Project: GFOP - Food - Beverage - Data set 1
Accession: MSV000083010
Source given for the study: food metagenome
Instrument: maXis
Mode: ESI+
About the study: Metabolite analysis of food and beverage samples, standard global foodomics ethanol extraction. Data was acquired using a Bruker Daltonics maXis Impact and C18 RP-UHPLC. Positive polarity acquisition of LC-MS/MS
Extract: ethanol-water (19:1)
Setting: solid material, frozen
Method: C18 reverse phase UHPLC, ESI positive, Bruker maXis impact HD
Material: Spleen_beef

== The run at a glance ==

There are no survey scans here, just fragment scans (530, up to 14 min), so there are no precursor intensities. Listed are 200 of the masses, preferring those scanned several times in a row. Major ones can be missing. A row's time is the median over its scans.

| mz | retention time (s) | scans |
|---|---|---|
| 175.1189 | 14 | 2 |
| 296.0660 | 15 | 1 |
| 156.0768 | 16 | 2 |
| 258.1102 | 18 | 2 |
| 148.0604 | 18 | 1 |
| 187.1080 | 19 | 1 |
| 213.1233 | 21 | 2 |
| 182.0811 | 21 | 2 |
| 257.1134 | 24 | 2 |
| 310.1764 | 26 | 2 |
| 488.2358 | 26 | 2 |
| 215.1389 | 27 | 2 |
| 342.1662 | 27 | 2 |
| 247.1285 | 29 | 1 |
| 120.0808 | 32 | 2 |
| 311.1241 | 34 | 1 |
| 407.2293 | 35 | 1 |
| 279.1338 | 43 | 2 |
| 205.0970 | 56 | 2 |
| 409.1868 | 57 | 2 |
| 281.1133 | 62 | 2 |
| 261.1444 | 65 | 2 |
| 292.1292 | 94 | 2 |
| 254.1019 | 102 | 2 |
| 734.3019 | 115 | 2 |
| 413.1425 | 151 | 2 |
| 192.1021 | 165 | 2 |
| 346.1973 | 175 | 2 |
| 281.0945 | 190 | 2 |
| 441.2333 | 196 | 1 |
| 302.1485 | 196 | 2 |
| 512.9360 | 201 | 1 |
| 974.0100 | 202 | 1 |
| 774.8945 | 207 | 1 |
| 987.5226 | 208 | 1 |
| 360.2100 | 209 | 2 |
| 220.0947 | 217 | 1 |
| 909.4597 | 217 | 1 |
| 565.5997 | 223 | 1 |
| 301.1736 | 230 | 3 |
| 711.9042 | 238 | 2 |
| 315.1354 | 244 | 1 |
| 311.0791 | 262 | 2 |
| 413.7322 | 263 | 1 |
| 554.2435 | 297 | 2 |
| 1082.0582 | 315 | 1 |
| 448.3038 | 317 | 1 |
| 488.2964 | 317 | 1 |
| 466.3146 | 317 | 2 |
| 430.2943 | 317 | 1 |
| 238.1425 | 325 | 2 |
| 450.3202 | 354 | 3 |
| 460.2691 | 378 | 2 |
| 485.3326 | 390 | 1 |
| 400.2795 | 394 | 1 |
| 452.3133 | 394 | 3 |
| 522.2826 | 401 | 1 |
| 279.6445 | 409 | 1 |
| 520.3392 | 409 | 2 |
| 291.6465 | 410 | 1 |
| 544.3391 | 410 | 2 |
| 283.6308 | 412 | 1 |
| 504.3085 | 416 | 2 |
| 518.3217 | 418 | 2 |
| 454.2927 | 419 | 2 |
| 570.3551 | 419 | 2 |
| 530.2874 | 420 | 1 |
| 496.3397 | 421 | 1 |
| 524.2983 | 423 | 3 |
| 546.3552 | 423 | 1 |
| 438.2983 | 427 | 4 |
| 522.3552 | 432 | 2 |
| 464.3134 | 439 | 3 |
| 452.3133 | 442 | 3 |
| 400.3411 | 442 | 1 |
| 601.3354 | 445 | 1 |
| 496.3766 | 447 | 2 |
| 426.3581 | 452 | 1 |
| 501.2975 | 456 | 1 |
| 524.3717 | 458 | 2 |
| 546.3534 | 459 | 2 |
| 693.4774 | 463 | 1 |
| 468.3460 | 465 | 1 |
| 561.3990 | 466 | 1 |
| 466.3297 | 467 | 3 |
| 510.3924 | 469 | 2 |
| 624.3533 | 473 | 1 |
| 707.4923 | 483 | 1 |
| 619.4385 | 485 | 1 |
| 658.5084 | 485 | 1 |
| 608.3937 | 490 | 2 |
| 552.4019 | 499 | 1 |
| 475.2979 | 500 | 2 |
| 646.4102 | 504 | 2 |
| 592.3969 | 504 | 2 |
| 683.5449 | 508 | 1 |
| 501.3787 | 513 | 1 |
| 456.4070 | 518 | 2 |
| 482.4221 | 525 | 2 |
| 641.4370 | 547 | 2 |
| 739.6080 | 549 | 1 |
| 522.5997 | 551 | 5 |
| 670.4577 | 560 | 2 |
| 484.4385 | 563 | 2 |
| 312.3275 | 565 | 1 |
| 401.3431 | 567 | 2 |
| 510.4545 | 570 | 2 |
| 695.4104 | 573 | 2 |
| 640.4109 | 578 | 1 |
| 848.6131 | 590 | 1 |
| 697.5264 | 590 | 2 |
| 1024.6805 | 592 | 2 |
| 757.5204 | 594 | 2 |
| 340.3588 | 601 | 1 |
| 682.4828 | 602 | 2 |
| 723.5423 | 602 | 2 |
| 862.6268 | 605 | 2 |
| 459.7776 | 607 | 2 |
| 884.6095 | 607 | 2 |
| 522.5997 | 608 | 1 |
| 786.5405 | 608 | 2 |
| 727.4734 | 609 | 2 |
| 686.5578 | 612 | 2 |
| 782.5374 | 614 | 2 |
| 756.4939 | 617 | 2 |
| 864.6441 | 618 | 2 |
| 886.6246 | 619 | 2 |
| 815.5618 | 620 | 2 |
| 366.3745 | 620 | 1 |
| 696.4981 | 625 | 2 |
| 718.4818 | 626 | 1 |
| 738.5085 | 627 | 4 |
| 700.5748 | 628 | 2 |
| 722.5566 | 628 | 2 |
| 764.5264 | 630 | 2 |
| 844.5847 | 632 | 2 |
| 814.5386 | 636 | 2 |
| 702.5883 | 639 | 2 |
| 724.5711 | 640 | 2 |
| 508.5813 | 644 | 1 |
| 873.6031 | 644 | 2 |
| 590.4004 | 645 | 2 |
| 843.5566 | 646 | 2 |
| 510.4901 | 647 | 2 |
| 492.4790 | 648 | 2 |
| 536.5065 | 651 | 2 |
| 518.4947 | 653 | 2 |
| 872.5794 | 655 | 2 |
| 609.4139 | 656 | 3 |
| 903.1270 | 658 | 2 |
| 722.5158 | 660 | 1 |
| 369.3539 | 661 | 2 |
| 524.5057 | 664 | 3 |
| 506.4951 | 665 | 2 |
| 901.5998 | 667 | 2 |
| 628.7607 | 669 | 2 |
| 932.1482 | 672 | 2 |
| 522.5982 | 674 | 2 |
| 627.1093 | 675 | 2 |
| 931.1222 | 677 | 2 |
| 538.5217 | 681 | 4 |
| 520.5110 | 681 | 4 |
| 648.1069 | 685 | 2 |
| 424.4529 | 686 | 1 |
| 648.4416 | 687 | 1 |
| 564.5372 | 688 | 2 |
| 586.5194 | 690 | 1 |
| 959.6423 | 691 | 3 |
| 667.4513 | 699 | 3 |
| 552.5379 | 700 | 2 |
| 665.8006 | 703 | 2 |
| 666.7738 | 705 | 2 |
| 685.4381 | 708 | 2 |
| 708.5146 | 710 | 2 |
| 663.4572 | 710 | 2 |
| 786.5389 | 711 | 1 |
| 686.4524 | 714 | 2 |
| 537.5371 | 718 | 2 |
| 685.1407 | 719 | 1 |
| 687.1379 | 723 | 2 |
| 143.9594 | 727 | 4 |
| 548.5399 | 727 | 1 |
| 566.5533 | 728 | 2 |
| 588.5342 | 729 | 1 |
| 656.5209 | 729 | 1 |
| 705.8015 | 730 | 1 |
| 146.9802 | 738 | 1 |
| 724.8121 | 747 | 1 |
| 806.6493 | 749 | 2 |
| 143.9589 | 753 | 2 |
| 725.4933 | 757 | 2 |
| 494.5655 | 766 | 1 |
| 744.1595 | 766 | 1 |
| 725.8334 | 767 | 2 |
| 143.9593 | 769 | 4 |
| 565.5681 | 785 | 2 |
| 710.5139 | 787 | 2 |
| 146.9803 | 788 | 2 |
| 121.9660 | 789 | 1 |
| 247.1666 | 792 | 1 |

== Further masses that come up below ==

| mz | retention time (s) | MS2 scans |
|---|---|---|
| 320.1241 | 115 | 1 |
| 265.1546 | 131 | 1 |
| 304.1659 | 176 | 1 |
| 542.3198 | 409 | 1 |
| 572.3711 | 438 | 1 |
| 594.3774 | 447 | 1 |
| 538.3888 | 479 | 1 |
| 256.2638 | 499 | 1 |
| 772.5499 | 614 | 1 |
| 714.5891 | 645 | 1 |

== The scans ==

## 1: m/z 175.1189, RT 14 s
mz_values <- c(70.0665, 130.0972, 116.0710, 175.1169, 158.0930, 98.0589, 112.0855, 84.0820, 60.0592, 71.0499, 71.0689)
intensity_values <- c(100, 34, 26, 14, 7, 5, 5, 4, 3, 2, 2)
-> [M+H]+ of C6H14N4O2, probably Arginine, NC(N)=NCCCC(N)C(=O)O.

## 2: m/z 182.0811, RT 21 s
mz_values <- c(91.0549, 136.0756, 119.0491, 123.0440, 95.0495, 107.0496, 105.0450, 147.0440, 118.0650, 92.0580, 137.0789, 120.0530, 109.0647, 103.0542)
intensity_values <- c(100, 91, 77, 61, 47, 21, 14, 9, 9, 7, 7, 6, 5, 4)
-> Tyrosine, C9H11NO3, [M+H]+, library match (level 2). SMILES NC(Cc1ccc(O)cc1)C(=O)O.
Peak assignments: 91.0549: C7H7+ benzyl/tropylium | 95.0495: C6H7O+ from *c1ccc(O)cc1 | 103.0542: C8H7+ (CH5NO3 lost) | 107.0496: C7H7O+ hydroxybenzyl | 109.0647: C7H9O+ from *Cc1ccc(O)cc1 | 118.0650: C8H8N+ (CH2O2 + H2O lost) | 119.0491: C8H7O+ (CH5NO2 lost) | 123.0440: C7H7O2+ (C2H5NO lost) | 136.0756: C8H10NO+ tyrosine immonium | 147.0440: C9H7O2+ (H2O + NH3 lost)

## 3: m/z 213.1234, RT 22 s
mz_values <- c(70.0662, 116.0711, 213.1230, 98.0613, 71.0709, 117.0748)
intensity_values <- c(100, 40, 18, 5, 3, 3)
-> [M+H]+ of C10H16N2O3; probably Pro-Pro, O=C(O)C1CCCN1C(=O)C1CCCN1 or a near isomer. Estimated probability 0.74. Class: Carboxylic acids and derivatives.
Peak assignments: 70.0662: C4H8N+ (C6H9NO3 lost) | 116.0711: C5H10NO2+ (C5H7NO lost) | 213.1230: C10H17N2O3+ (precursor)

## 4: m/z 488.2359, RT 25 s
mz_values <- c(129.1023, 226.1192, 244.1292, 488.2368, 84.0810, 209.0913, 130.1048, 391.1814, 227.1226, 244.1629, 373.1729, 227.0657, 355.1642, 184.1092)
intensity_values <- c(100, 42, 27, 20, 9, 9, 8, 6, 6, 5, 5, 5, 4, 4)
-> [M+H]+ of C20H33N5O9; a weak lead is Ac-SDKP, CC(=O)NC(CO)C(=O)NC(CC(=O)O)C(=O)NC(CCCCN)C(=O)N1CCCC1C(=O)O or something close to it. Estimated probability 0.64. Class: Polypeptides.
Peak assignments: 84.0810: C5H10N+ | 129.1023: C6H13N2O+ | 209.0913: C10H13N2O3+ | 226.1192: C10H16N3O3+ | 227.0657: C9H11N2O5+ | 244.1292: C10H18N3O4+ | 373.1729: C15H25N4O7+ (C5H9NO2 lost) | 391.1814: C15H27N4O8+ (C5H7NO lost) | 488.2368: C20H34N5O9+ (precursor)

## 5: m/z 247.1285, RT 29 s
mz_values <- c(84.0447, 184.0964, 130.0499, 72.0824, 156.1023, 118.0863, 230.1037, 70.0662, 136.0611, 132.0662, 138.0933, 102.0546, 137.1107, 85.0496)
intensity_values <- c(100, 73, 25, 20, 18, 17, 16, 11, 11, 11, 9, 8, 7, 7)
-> [M+H]+ of C10H18N2O5; best candidate, uncertain: gamma-glutamylvaline, CC(C)C(NC(=O)CCC(N)C(=O)O)C(=O)O. Estimated probability 0.55. Class: Carboxylic acids and derivatives.
Peak assignments: 70.0662: C4H8N+ (C6H11NO5 lost) | 84.0447: C4H6NO+ (C6H13NO4 lost) | 102.0546: C4H8NO2+ (C6H11NO3 lost) | 118.0863: C5H12NO2+ (C5H7NO3 lost) | 130.0499: C5H8NO3+ (C5H11NO2 lost) | 132.0662: C5H10NO3+ (C5H9NO2 lost) | 136.0611: C4H10NO4+ (C6H9NO lost) | 156.1023: C8H14NO2+ (C2H5NO3 lost) | 184.0964: C9H14NO3+ (CH5NO2 lost) | 230.1037: C10H16NO5+ (NH3 lost)
Possible structures for C10H18N2O5 [M+H]+ (probability): gamma-glutamylvaline, CC(C)C(NC(=O)CCC(N)C(=O)O)C(=O)O (0.55) | 2-amino-5-[[(1S)-1-carboxybutyl]amino]-5-oxopentanoic acid, CCCC(NC(=O)CCC(N)C(=O)O)C(=O)O (0.04) | H-glu-val-oh, CC(C)C(NC(=O)C(N)CCC(=O)O)C(=O)O (0.03) | other (0.38)

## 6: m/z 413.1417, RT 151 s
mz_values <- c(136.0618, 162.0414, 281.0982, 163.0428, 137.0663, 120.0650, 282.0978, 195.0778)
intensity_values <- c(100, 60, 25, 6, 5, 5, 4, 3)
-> [M+H]+ of N6-Threonylcarbamoyladenosine (C15H20N6O8); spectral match. CC(O)C(NC(=O)Nc1ncnc2c1ncn2C1OC(CO)C(O)C1O)C(=O)O.
Peak assignments: 120.0650: C4H10NO3+ from *NC(C(=O)O)C(C)O | 136.0618: C5H6N5+ protonated adenine | 162.0414: C6H4N5O+

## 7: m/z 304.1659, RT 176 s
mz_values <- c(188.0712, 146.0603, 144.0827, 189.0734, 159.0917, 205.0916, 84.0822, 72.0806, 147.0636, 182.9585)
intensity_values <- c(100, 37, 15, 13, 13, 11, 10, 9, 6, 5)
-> [M+H]+ of C16H21N3O3; a weak lead is Val-trp, CC(C)C(N)C(=O)NC(Cc1c[nH]c2ccccc12)C(=O)O or something close to it. Estimated probability 0.62. Class: Carboxylic acids and derivatives.
Peak assignments: 72.0806: C4H10N+ | 146.0603: C9H8NO+ (C7H14N2O2 lost) | 159.0917: C10H11N2+ (C6H11NO3 lost) | 188.0712: C11H10NO2+ (C5H12N2O lost)

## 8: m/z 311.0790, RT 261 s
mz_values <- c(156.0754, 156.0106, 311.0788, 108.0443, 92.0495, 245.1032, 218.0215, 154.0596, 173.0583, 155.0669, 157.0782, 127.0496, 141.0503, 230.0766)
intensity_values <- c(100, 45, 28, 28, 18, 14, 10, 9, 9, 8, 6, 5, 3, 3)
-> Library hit: Sulfadimethoxine; C12H14N4O4S; [M+H]+; COc1cc(NS(=O)(=O)c2ccc(N)cc2)nc(OC)n1. Could also be Sulfadoxine (COc1ncnc(NS(=O)(=O)c2ccc(N)cc2)c1OC). Compound class: Benzene and substituted derivatives.
Peak assignments: 92.0495: C6H6N+ | 108.0443: C6H6NO+ | 127.0496: C5H7N2O2+ (C7H8N2O2S lost) | 156.0106: C6H6NO2S+ (C6H9N3O2 lost) | 218.0215: C6H8N3O4S+ (C6H7N lost) | 245.1032: C12H13N4O2+ (H2O2S lost) | 311.0788: C12H15N4O4S+ (precursor)

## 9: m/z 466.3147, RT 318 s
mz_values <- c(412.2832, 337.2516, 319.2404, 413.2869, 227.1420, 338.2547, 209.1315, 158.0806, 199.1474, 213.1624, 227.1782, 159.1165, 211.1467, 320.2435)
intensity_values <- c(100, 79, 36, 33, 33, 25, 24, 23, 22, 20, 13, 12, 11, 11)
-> glycocholic acid, C26H43NO6, [M+H]+, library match (level 2). SMILES C(CC(C)C1CCC2C3C(O)CC4CC(O)CCC4(C)C3CC(O)C12C)C(=O)NCC(=O)O. Class: Steroids and steroid derivatives.
Peak assignments: 158.0806: C7H12NO3+ from *C(C)CCC(=O)NCC(=O)O | 159.1165: C12H15+ | 199.1474: C15H19+ | 209.1315: C16H17+ | 211.1467: C16H19+ | 213.1624: C16H21+ | 227.1420: C16H19O+ | 227.1782: C17H23+ | 319.2404: C24H31+ | 337.2516: C24H33O+ | 412.2832: C26H38NO3+ (3 H2O lost)

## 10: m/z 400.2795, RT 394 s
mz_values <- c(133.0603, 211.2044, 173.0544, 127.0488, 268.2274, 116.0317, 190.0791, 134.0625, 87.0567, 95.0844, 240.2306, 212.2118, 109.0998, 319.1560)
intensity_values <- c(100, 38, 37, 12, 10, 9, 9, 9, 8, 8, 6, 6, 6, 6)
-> [M+H]+ of C20H37N3O5; a weak lead is CCCCCCCCCCCCCC(=O)NCC(=O)NC(CC(N)=O)C(=O)O or something close to it. Estimated probability 0.68. Class: Carboxylic acids and derivatives.
Peak assignments: 95.0844: C7H11+ | 133.0603: C4H9N2O3+ | 173.0544: C6H9N2O4+ | 212.2118: C12H26N3+ (C8H12O5 lost) | 240.2306: C15H30NO+ (C5H8N2O4 lost) | 268.2274: C16H30NO2+ (C4H8N2O3 lost)

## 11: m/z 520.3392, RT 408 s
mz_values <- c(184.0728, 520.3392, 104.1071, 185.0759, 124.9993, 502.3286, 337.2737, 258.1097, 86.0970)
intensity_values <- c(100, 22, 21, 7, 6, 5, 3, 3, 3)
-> Level 3: LPC 18:2 | C26H50NO7P | [M+H]+.
Peak assignments: 104.1071: C5H14NO+ | 124.9993: C2H6O4P+ | 184.0728: C5H15NO4P+ | 502.3286: C26H49NO6P+ (H2O lost) | 520.3392: C26H51NO7P+ (precursor)

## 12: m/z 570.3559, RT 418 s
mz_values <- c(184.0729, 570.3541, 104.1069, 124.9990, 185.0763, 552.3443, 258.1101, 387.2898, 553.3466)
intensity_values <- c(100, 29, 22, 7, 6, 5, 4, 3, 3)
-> [M+H]+ of LPC 22:5, C30H52NO7P (rule-based lipid annotation). Double-bond position and branching are not determined.
Peak assignments: 104.1069: C5H14NO+ | 124.9990: C2H6O4P+ | 184.0729: C5H15NO4P+ | 552.3443: C30H51NO6P+ (H2O lost) | 570.3541: C30H53NO7P+ (precursor)

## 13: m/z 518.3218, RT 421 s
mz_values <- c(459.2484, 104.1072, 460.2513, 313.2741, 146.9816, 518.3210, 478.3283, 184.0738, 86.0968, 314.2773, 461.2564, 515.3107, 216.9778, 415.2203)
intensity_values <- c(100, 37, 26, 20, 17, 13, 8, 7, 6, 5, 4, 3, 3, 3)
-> C24H50NO7P, [M+Na]+: LPC 16:0 or an isomer (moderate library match). Belongs to lysophosphatidylcholine.
Peak assignments: 86.0968: C5H12N+ | 104.1072: C5H14NO+ | 146.9816: C2H5NaO4P+ | 313.2741: C19H37O3+ | 415.2203: C19H37NaO6P+ (C5H13NO lost) | 459.2484: C21H41NaO7P+ (C3H9N lost)

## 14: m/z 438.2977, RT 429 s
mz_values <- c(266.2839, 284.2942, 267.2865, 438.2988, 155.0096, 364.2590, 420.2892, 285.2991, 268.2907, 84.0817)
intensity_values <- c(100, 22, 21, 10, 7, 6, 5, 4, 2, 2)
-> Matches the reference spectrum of LPE O-16:1: C21H44NO6P, ion [M+H]+.
Peak assignments: 84.0817: C5H10N+ | 155.0096: C3H8O5P+ | 266.2839: C18H36N+ (C3H9O6P lost) | 284.2942: C18H38NO+ (C3H7O5P lost) | 364.2590: C18H39NO4P+ (C3H6O2 lost) | 420.2892: C21H43NO5P+ (H2O lost) | 438.2988: C21H45NO6P+ (precursor)

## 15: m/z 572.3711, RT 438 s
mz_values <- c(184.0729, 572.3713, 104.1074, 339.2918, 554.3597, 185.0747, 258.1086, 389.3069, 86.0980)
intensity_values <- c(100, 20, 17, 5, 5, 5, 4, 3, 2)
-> Lipid: LPC 22:4 (C30H54NO7P, [M+H]+).
Peak assignments: 104.1074: C5H14NO+ | 184.0729: C5H15NO4P+ | 554.3597: C30H53NO6P+ (H2O lost) | 572.3713: C30H55NO7P+ (precursor)

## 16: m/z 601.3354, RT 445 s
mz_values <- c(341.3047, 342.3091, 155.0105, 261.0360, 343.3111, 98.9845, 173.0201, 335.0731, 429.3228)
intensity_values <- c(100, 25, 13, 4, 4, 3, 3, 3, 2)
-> Likely the lipid LPI 18:0 (C27H53O12P, [M+H]+). Estimated probability 0.78.
Peak assignments: 155.0105: C3H8O5P+ | 261.0360: C6H14O9P+ | 341.3047: C21H41O3+

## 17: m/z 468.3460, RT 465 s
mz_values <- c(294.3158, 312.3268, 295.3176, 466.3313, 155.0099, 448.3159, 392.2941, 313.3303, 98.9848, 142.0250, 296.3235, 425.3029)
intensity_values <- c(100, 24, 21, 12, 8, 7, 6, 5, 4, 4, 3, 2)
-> Likely the lipid LPE O-18:0 (C23H50NO6P, [M+H]+). Estimated probability 0.89.
Peak assignments: 98.9848: H4O4P+ | 155.0099: C3H8O5P+ | 294.3158: C20H40N+ | 312.3268: C20H42NO+ (C3H9O5P lost) | 392.2941: C20H43NO4P+ (C3H8O2 lost)

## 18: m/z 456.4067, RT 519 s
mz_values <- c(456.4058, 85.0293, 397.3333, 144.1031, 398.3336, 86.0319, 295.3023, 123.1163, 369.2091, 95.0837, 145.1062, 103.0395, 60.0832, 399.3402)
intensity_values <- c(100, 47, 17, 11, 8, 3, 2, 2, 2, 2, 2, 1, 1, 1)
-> acylcarnitine; CAR 20:0; C27H53NO4; [M+H]+.
Peak assignments: 85.0293: C4H5O2+ | 123.1163: C9H15+ | 397.3333: C24H45O4+ (C3H9N lost) | 456.4058: C27H54NO4+ (precursor)

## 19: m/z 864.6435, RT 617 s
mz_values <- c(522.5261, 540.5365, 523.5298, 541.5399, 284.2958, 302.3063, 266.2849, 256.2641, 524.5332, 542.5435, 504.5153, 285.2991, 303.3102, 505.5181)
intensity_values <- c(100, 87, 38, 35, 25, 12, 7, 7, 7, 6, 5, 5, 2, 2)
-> Tentatively the lipid Hex2Cer 34:0;O2 (C46H89NO13, [M+H]+). Estimated probability 0.63.
Peak assignments: 256.2641: C16H34NO+ | 266.2849: C18H36N+ | 284.2958: C18H38NO+ | 302.3063: C18H40NO2+ | 504.5153: C34H66NO+ | 522.5261: C34H68NO2+ | 540.5365: C34H70NO3+

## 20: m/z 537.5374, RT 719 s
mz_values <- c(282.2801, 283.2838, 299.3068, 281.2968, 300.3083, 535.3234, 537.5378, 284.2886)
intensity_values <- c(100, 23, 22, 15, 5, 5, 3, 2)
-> [M+H]+ of C34H68N2O2; a weak lead is N-[2-(hexadecanoylamino)ethyl]hexadecanamide, CCCCCCCCCCCCCCCC(=O)NCCNC(=O)CCCCCCCCCCCCCCC or something close to it. Estimated probability 0.68. Class: Fatty Acyls.
Peak assignments: 281.2968: C18H37N2+ | 282.2801: C18H36NO+ | 299.3068: C18H39N2O+ | 537.5378: C34H69N2O2+ (precursor)

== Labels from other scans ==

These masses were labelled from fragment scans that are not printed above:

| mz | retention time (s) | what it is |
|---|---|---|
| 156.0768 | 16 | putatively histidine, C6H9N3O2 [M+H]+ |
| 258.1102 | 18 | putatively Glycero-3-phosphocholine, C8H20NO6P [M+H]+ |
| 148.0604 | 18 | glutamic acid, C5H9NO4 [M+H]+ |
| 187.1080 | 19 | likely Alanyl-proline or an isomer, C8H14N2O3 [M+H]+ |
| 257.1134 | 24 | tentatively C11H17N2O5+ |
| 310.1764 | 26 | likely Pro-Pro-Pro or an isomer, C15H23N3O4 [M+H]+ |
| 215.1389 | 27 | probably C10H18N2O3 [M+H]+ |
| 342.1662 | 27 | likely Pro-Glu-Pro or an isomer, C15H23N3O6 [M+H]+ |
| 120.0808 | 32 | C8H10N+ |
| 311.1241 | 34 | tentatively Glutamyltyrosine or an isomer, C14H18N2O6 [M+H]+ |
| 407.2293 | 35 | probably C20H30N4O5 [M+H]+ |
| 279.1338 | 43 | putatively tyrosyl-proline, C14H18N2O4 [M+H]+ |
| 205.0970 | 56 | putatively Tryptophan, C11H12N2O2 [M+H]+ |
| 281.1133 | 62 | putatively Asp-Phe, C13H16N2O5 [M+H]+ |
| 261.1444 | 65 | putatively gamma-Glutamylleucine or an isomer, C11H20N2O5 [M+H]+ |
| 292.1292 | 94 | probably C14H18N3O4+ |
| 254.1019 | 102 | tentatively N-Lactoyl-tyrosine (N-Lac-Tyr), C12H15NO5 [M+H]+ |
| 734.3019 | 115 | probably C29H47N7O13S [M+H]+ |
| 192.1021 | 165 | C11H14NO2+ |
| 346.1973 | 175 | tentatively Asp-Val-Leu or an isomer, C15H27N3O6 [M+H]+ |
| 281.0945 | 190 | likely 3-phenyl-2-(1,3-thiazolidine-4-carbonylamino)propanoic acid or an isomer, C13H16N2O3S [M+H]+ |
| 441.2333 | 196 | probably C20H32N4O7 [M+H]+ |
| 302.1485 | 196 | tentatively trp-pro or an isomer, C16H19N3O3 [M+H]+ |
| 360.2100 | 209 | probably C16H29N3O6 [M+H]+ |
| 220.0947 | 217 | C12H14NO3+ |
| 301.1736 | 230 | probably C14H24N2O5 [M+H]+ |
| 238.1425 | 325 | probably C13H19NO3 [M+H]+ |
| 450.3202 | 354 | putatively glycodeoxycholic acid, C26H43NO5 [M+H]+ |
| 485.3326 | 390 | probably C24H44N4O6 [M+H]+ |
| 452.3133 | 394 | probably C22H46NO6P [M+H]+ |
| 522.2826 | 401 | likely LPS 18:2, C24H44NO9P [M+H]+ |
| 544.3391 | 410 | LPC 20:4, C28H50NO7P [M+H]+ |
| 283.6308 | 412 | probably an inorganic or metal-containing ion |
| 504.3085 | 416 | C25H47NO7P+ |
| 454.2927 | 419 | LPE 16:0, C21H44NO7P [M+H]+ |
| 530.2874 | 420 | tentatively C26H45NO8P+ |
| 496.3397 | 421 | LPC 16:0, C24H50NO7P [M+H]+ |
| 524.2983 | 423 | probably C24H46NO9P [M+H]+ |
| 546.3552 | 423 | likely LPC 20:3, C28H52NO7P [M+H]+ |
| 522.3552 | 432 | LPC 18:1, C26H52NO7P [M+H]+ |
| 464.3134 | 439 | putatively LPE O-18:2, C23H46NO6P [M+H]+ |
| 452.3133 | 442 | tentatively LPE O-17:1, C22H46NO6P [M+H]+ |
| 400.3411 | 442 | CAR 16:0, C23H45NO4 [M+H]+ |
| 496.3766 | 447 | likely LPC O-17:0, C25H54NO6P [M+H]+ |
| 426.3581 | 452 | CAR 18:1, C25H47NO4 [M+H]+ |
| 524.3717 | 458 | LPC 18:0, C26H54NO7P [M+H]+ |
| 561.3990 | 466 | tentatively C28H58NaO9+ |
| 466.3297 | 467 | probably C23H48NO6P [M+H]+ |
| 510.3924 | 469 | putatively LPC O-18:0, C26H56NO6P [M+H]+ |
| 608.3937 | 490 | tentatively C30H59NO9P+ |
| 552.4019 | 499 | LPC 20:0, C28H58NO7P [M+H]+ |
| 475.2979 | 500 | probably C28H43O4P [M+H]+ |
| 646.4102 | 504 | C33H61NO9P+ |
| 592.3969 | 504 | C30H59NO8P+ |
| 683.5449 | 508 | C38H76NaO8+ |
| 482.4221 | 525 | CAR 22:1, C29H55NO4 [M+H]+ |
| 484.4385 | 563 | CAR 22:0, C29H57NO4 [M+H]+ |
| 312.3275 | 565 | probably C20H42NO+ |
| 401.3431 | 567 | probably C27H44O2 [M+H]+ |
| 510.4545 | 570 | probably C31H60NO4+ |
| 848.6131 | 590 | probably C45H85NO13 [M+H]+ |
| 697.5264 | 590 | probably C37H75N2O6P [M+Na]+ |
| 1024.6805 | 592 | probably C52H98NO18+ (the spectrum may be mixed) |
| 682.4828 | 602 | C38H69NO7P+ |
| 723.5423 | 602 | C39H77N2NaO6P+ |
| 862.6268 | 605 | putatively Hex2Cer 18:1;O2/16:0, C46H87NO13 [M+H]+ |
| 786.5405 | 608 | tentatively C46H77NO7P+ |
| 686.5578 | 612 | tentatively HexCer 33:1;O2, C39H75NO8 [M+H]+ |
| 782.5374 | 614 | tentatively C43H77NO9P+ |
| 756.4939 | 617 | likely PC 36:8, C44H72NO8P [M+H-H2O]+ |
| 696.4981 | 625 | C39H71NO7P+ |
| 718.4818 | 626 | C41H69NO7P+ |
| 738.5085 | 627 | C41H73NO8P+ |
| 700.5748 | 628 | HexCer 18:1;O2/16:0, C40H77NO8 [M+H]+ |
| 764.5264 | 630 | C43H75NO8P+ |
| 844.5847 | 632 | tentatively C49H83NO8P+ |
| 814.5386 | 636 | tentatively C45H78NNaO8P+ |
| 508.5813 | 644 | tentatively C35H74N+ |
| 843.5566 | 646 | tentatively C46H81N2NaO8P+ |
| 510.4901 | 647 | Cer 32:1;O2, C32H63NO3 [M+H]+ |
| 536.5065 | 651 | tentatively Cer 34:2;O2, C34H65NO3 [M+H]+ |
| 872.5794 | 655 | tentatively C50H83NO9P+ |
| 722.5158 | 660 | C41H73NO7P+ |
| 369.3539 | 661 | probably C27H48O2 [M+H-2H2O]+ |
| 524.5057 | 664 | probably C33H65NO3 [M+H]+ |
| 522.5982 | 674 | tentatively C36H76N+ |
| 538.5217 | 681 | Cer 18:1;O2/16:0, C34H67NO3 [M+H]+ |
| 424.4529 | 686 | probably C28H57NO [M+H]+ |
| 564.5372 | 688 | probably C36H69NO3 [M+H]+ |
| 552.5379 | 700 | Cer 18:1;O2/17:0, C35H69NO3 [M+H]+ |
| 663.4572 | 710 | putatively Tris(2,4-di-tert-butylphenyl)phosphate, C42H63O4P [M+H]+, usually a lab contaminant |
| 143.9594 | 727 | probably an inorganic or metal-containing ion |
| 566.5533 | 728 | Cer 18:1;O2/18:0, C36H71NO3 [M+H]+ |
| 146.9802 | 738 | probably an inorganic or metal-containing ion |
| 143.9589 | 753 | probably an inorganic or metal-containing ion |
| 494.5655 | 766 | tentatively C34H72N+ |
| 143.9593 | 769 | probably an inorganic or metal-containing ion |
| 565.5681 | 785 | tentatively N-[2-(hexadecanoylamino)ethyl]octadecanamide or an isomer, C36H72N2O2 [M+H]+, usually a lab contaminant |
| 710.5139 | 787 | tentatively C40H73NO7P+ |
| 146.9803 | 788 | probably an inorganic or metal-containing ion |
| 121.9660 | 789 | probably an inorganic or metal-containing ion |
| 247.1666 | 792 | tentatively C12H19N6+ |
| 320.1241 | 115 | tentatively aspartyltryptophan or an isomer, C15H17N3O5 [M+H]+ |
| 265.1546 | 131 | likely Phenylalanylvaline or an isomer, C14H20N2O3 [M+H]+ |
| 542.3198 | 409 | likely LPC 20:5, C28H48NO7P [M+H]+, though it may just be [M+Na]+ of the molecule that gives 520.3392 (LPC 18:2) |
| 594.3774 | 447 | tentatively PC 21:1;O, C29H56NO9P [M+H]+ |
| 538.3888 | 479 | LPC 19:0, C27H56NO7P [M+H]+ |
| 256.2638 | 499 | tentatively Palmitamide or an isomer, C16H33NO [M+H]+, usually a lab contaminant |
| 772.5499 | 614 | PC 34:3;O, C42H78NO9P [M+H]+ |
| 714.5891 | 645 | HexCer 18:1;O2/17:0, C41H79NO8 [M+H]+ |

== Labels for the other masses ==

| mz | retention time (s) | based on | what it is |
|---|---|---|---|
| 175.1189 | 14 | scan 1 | likely Arginine, C6H14N4O2 [M+H]+ |
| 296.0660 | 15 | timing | probably [M+K]+ of the molecule that gives 258.1102 (putatively Glycero-3-phosphocholine) |
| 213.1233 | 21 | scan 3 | likely Pro-Pro or an isomer, C10H16N2O3 [M+H]+ |
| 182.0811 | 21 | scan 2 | putatively Tyrosine, C9H11NO3 [M+H]+ |
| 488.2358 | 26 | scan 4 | tentatively Ac-SDKP or an isomer, C20H33N5O9 [M+H]+ |
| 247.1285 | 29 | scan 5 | tentatively gamma-glutamylvaline, C10H18N2O5 [M+H]+ |
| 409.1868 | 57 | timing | probably [2M+H]+ of the molecule that gives 205.0970 (putatively Tryptophan) |
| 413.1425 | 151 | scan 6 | putatively N6-Threonylcarbamoyladenosine, C15H20N6O8 [M+H]+ |
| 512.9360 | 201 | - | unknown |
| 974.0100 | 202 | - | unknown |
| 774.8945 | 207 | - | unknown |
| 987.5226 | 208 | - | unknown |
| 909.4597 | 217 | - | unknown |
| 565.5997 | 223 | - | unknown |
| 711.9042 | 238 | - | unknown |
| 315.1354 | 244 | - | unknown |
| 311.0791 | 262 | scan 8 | putatively Sulfadimethoxine or an isomer, C12H14N4O4S [M+H]+, often an added standard |
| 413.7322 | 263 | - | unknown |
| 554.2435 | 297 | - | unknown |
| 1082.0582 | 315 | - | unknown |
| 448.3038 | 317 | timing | probably [M+H-H2O]+ of the molecule that gives 466.3146 (putatively glycocholic acid) |
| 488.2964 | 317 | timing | probably [M+Na]+ of the molecule that gives 466.3146 (putatively glycocholic acid) |
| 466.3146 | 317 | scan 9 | putatively glycocholic acid, C26H43NO6 [M+H]+ |
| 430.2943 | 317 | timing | probably [M+H-2H2O]+ of the molecule that gives 466.3146 (putatively glycocholic acid) |
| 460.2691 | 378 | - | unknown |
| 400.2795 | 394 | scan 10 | tentatively CCCCCCCCCCCCCC(=O)NCC(=O)NC(CC(N)=O)C(=O)O or an isomer, C20H37N3O5 [M+H]+ |
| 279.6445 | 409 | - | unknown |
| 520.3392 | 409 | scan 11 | LPC 18:2, C26H50NO7P [M+H]+ |
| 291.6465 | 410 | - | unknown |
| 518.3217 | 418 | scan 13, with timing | probably [M+Na]+ of the molecule that gives 496.3397 (LPC 16:0) |
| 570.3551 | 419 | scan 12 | LPC 22:5, C30H52NO7P [M+H]+ |
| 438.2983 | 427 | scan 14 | putatively LPE O-16:1, C21H44NO6P [M+H]+ |
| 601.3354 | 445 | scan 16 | likely LPI 18:0, C27H53O12P [M+H]+ |
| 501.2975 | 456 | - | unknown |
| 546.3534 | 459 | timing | probably [M+Na]+ of the molecule that gives 524.3717 (LPC 18:0) |
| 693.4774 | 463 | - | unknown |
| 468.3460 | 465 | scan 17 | likely LPE O-18:0, C23H50NO6P [M+H]+ |
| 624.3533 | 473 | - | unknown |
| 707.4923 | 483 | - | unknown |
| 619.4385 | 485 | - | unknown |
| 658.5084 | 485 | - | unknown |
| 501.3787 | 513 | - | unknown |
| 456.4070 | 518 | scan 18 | CAR 20:0, C27H53NO4 [M+H]+ |
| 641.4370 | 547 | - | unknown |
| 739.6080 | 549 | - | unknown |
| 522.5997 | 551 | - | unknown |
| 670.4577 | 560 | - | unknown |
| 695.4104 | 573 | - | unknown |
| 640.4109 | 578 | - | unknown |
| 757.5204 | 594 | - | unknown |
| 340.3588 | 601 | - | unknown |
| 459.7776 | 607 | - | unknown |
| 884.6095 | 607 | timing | probably [M+Na]+ of the molecule that gives 862.6268 (putatively Hex2Cer 18:1;O2/16:0) |
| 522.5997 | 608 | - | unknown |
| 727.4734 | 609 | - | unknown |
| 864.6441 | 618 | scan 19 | tentatively Hex2Cer 34:0;O2, C46H89NO13 [M+H]+ |
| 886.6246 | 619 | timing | probably [M+Na]+ of the molecule that gives 864.6441 (tentatively Hex2Cer 34:0;O2) |
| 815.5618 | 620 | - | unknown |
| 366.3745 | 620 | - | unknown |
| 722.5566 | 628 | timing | probably [M+Na]+ of the molecule that gives 700.5748 (HexCer 18:1;O2/16:0) |
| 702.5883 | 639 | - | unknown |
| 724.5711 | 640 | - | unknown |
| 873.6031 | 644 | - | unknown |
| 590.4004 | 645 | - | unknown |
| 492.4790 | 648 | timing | probably [M+H-H2O]+ of the molecule that gives 510.4901 (Cer 32:1;O2) |
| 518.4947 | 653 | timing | probably [M+H-H2O]+ of the molecule that gives 536.5065 (tentatively Cer 34:2;O2) |
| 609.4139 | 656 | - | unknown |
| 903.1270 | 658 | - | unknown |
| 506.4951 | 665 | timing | probably [M+H-H2O]+ of the molecule that gives 524.5057 (C33H65NO3) |
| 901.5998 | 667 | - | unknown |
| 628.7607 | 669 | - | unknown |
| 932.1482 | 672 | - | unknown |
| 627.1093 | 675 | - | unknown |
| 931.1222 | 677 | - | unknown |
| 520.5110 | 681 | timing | probably [M+H-H2O]+ of the molecule that gives 538.5217 (Cer 18:1;O2/16:0) |
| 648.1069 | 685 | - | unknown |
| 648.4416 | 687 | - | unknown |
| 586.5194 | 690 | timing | probably [M+Na]+ of the molecule that gives 564.5372 (C36H69NO3) |
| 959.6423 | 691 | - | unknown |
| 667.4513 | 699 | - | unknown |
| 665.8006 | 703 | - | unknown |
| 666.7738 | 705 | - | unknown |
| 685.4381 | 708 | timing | probably [M+Na]+ of the molecule that gives 663.4572 (putatively Tris(2,4-di-tert-butylphenyl)phosphate), usually a lab contaminant |
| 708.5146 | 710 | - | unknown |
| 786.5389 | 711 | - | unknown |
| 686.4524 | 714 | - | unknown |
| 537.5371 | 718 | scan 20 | tentatively N-[2-(hexadecanoylamino)ethyl]hexadecanamide or an isomer, C34H68N2O2 [M+H]+, usually a lab contaminant |
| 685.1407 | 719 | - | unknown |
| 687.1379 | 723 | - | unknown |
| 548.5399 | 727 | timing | probably [M+H-H2O]+ of the molecule that gives 566.5533 (Cer 18:1;O2/18:0) |
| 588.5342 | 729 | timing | probably [M+Na]+ of the molecule that gives 566.5533 (Cer 18:1;O2/18:0) |
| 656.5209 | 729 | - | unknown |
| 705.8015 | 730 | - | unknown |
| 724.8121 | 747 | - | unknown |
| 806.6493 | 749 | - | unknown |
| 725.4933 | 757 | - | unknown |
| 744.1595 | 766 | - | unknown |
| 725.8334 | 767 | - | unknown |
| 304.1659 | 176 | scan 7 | tentatively Val-trp or an isomer, C16H21N3O3 [M+H]+ |
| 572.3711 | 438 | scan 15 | LPC 22:4, C30H54NO7P [M+H]+ |

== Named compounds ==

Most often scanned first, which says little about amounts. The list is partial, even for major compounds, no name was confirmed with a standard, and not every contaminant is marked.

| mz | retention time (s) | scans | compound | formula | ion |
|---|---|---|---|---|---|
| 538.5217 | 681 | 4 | Cer 18:1;O2/16:0 | C34H67NO3 | [M+H]+ |
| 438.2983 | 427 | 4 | putatively LPE O-16:1 | C21H44NO6P | [M+H]+ |
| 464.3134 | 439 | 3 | putatively LPE O-18:2 | C23H46NO6P | [M+H]+ |
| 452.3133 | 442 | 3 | tentatively LPE O-17:1 | C22H46NO6P | [M+H]+ |
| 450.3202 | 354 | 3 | putatively glycodeoxycholic acid | C26H43NO5 | [M+H]+ |
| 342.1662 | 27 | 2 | likely Pro-Glu-Pro or an isomer | C15H23N3O6 | [M+H]+ |
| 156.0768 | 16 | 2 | putatively histidine | C6H9N3O2 | [M+H]+ |
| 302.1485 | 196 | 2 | tentatively trp-pro or an isomer | C16H19N3O3 | [M+H]+ |
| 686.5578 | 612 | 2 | tentatively HexCer 33:1;O2 | C39H75NO8 | [M+H]+ |
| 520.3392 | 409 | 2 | LPC 18:2 | C26H50NO7P | [M+H]+ |
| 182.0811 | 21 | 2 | putatively Tyrosine | C9H11NO3 | [M+H]+ |
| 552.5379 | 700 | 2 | Cer 18:1;O2/17:0 | C35H69NO3 | [M+H]+ |
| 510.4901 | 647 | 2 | Cer 32:1;O2 | C32H63NO3 | [M+H]+ |
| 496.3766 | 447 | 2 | likely LPC O-17:0 | C25H54NO6P | [M+H]+ |
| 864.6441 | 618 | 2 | tentatively Hex2Cer 34:0;O2 | C46H89NO13 | [M+H]+ |
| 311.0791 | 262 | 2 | putatively Sulfadimethoxine or an isomer, often an added standard | C12H14N4O4S | [M+H]+ |
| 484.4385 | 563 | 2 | CAR 22:0 | C29H57NO4 | [M+H]+ |
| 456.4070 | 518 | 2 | CAR 20:0 | C27H53NO4 | [M+H]+ |
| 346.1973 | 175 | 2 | tentatively Asp-Val-Leu or an isomer | C15H27N3O6 | [M+H]+ |
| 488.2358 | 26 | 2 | tentatively Ac-SDKP or an isomer | C20H33N5O9 | [M+H]+ |
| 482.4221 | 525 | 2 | CAR 22:1 | C29H55NO4 | [M+H]+ |
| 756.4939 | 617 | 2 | likely PC 36:8 | C44H72NO8P | [M+H-H2O]+ |
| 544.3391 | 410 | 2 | LPC 20:4 | C28H50NO7P | [M+H]+ |
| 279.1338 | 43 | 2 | putatively tyrosyl-proline | C14H18N2O4 | [M+H]+ |
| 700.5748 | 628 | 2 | HexCer 18:1;O2/16:0 | C40H77NO8 | [M+H]+ |
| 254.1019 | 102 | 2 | tentatively N-Lactoyl-tyrosine (N-Lac-Tyr) | C12H15NO5 | [M+H]+ |
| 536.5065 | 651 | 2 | tentatively Cer 34:2;O2 | C34H65NO3 | [M+H]+ |
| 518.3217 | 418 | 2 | LPC 16:0 | C24H50NO7P | probably [M+Na]+ |
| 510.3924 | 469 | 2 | putatively LPC O-18:0 | C26H56NO6P | [M+H]+ |
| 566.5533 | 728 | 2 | Cer 18:1;O2/18:0 | C36H71NO3 | [M+H]+ |
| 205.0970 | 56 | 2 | putatively Tryptophan | C11H12N2O2 | [M+H]+ |
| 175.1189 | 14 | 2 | likely Arginine | C6H14N4O2 | [M+H]+ |
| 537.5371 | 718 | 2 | tentatively N-[2-(hexadecanoylamino)ethyl]hexadecanamide or an isomer, usually a lab contaminant | C34H68N2O2 | [M+H]+ |
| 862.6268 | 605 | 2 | putatively Hex2Cer 18:1;O2/16:0 | C46H87NO13 | [M+H]+ |
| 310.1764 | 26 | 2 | likely Pro-Pro-Pro or an isomer | C15H23N3O4 | [M+H]+ |
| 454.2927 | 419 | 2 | LPE 16:0 | C21H44NO7P | [M+H]+ |
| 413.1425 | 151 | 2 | putatively N6-Threonylcarbamoyladenosine | C15H20N6O8 | [M+H]+ |
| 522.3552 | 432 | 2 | LPC 18:1 | C26H52NO7P | [M+H]+ |
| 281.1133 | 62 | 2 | putatively Asp-Phe | C13H16N2O5 | [M+H]+ |
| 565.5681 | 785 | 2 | tentatively N-[2-(hexadecanoylamino)ethyl]octadecanamide or an isomer, usually a lab contaminant | C36H72N2O2 | [M+H]+ |
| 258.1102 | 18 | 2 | putatively Glycero-3-phosphocholine | C8H20NO6P | [M+H]+ |
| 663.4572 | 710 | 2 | putatively Tris(2,4-di-tert-butylphenyl)phosphate, usually a lab contaminant | C42H63O4P | [M+H]+ |
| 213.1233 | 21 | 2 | likely Pro-Pro or an isomer | C10H16N2O3 | [M+H]+ |
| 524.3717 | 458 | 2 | LPC 18:0 | C26H54NO7P | [M+H]+ |
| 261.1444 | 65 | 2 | putatively gamma-Glutamylleucine or an isomer | C11H20N2O5 | [M+H]+ |
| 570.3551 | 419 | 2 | LPC 22:5 | C30H52NO7P | [M+H]+ |
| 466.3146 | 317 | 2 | putatively glycocholic acid | C26H43NO6 | [M+H]+ |
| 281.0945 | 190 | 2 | likely 3-phenyl-2-(1,3-thiazolidine-4-carbonylamino)propanoic acid or an isomer | C13H16N2O3S | [M+H]+ |
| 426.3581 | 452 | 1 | CAR 18:1 | C25H47NO4 | [M+H]+ |
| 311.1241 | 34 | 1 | tentatively Glutamyltyrosine or an isomer | C14H18N2O6 | [M+H]+ |
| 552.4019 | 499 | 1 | LPC 20:0 | C28H58NO7P | [M+H]+ |
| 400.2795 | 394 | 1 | tentatively CCCCCCCCCCCCCC(=O)NCC(=O)NC(CC(N)=O)C(=O)O or an isomer | C20H37N3O5 | [M+H]+ |
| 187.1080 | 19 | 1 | likely Alanyl-proline or an isomer | C8H14N2O3 | [M+H]+ |
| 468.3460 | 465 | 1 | likely LPE O-18:0 | C23H50NO6P | [M+H]+ |
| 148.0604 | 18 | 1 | glutamic acid | C5H9NO4 | [M+H]+ |
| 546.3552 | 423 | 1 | likely LPC 20:3 | C28H52NO7P | [M+H]+ |
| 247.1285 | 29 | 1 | tentatively gamma-glutamylvaline | C10H18N2O5 | [M+H]+ |
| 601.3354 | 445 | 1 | likely LPI 18:0 | C27H53O12P | [M+H]+ |
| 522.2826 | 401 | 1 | likely LPS 18:2 | C24H44NO9P | [M+H]+ |
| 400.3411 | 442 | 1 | CAR 16:0 | C23H45NO4 | [M+H]+ |
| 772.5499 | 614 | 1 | PC 34:3;O | C42H78NO9P | [M+H]+ |
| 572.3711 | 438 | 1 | LPC 22:4 | C30H54NO7P | [M+H]+ |
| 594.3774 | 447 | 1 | tentatively PC 21:1;O | C29H56NO9P | [M+H]+ |
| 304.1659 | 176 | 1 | tentatively Val-trp or an isomer | C16H21N3O3 | [M+H]+ |
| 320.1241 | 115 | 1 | tentatively aspartyltryptophan or an isomer | C15H17N3O5 | [M+H]+ |
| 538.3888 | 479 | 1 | LPC 19:0 | C27H56NO7P | [M+H]+ |
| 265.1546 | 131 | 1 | likely Phenylalanylvaline or an isomer | C14H20N2O3 | [M+H]+ |
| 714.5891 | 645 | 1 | HexCer 18:1;O2/17:0 | C41H79NO8 | [M+H]+ |
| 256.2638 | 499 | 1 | tentatively Palmitamide or an isomer, usually a lab contaminant | C16H33NO | [M+H]+ |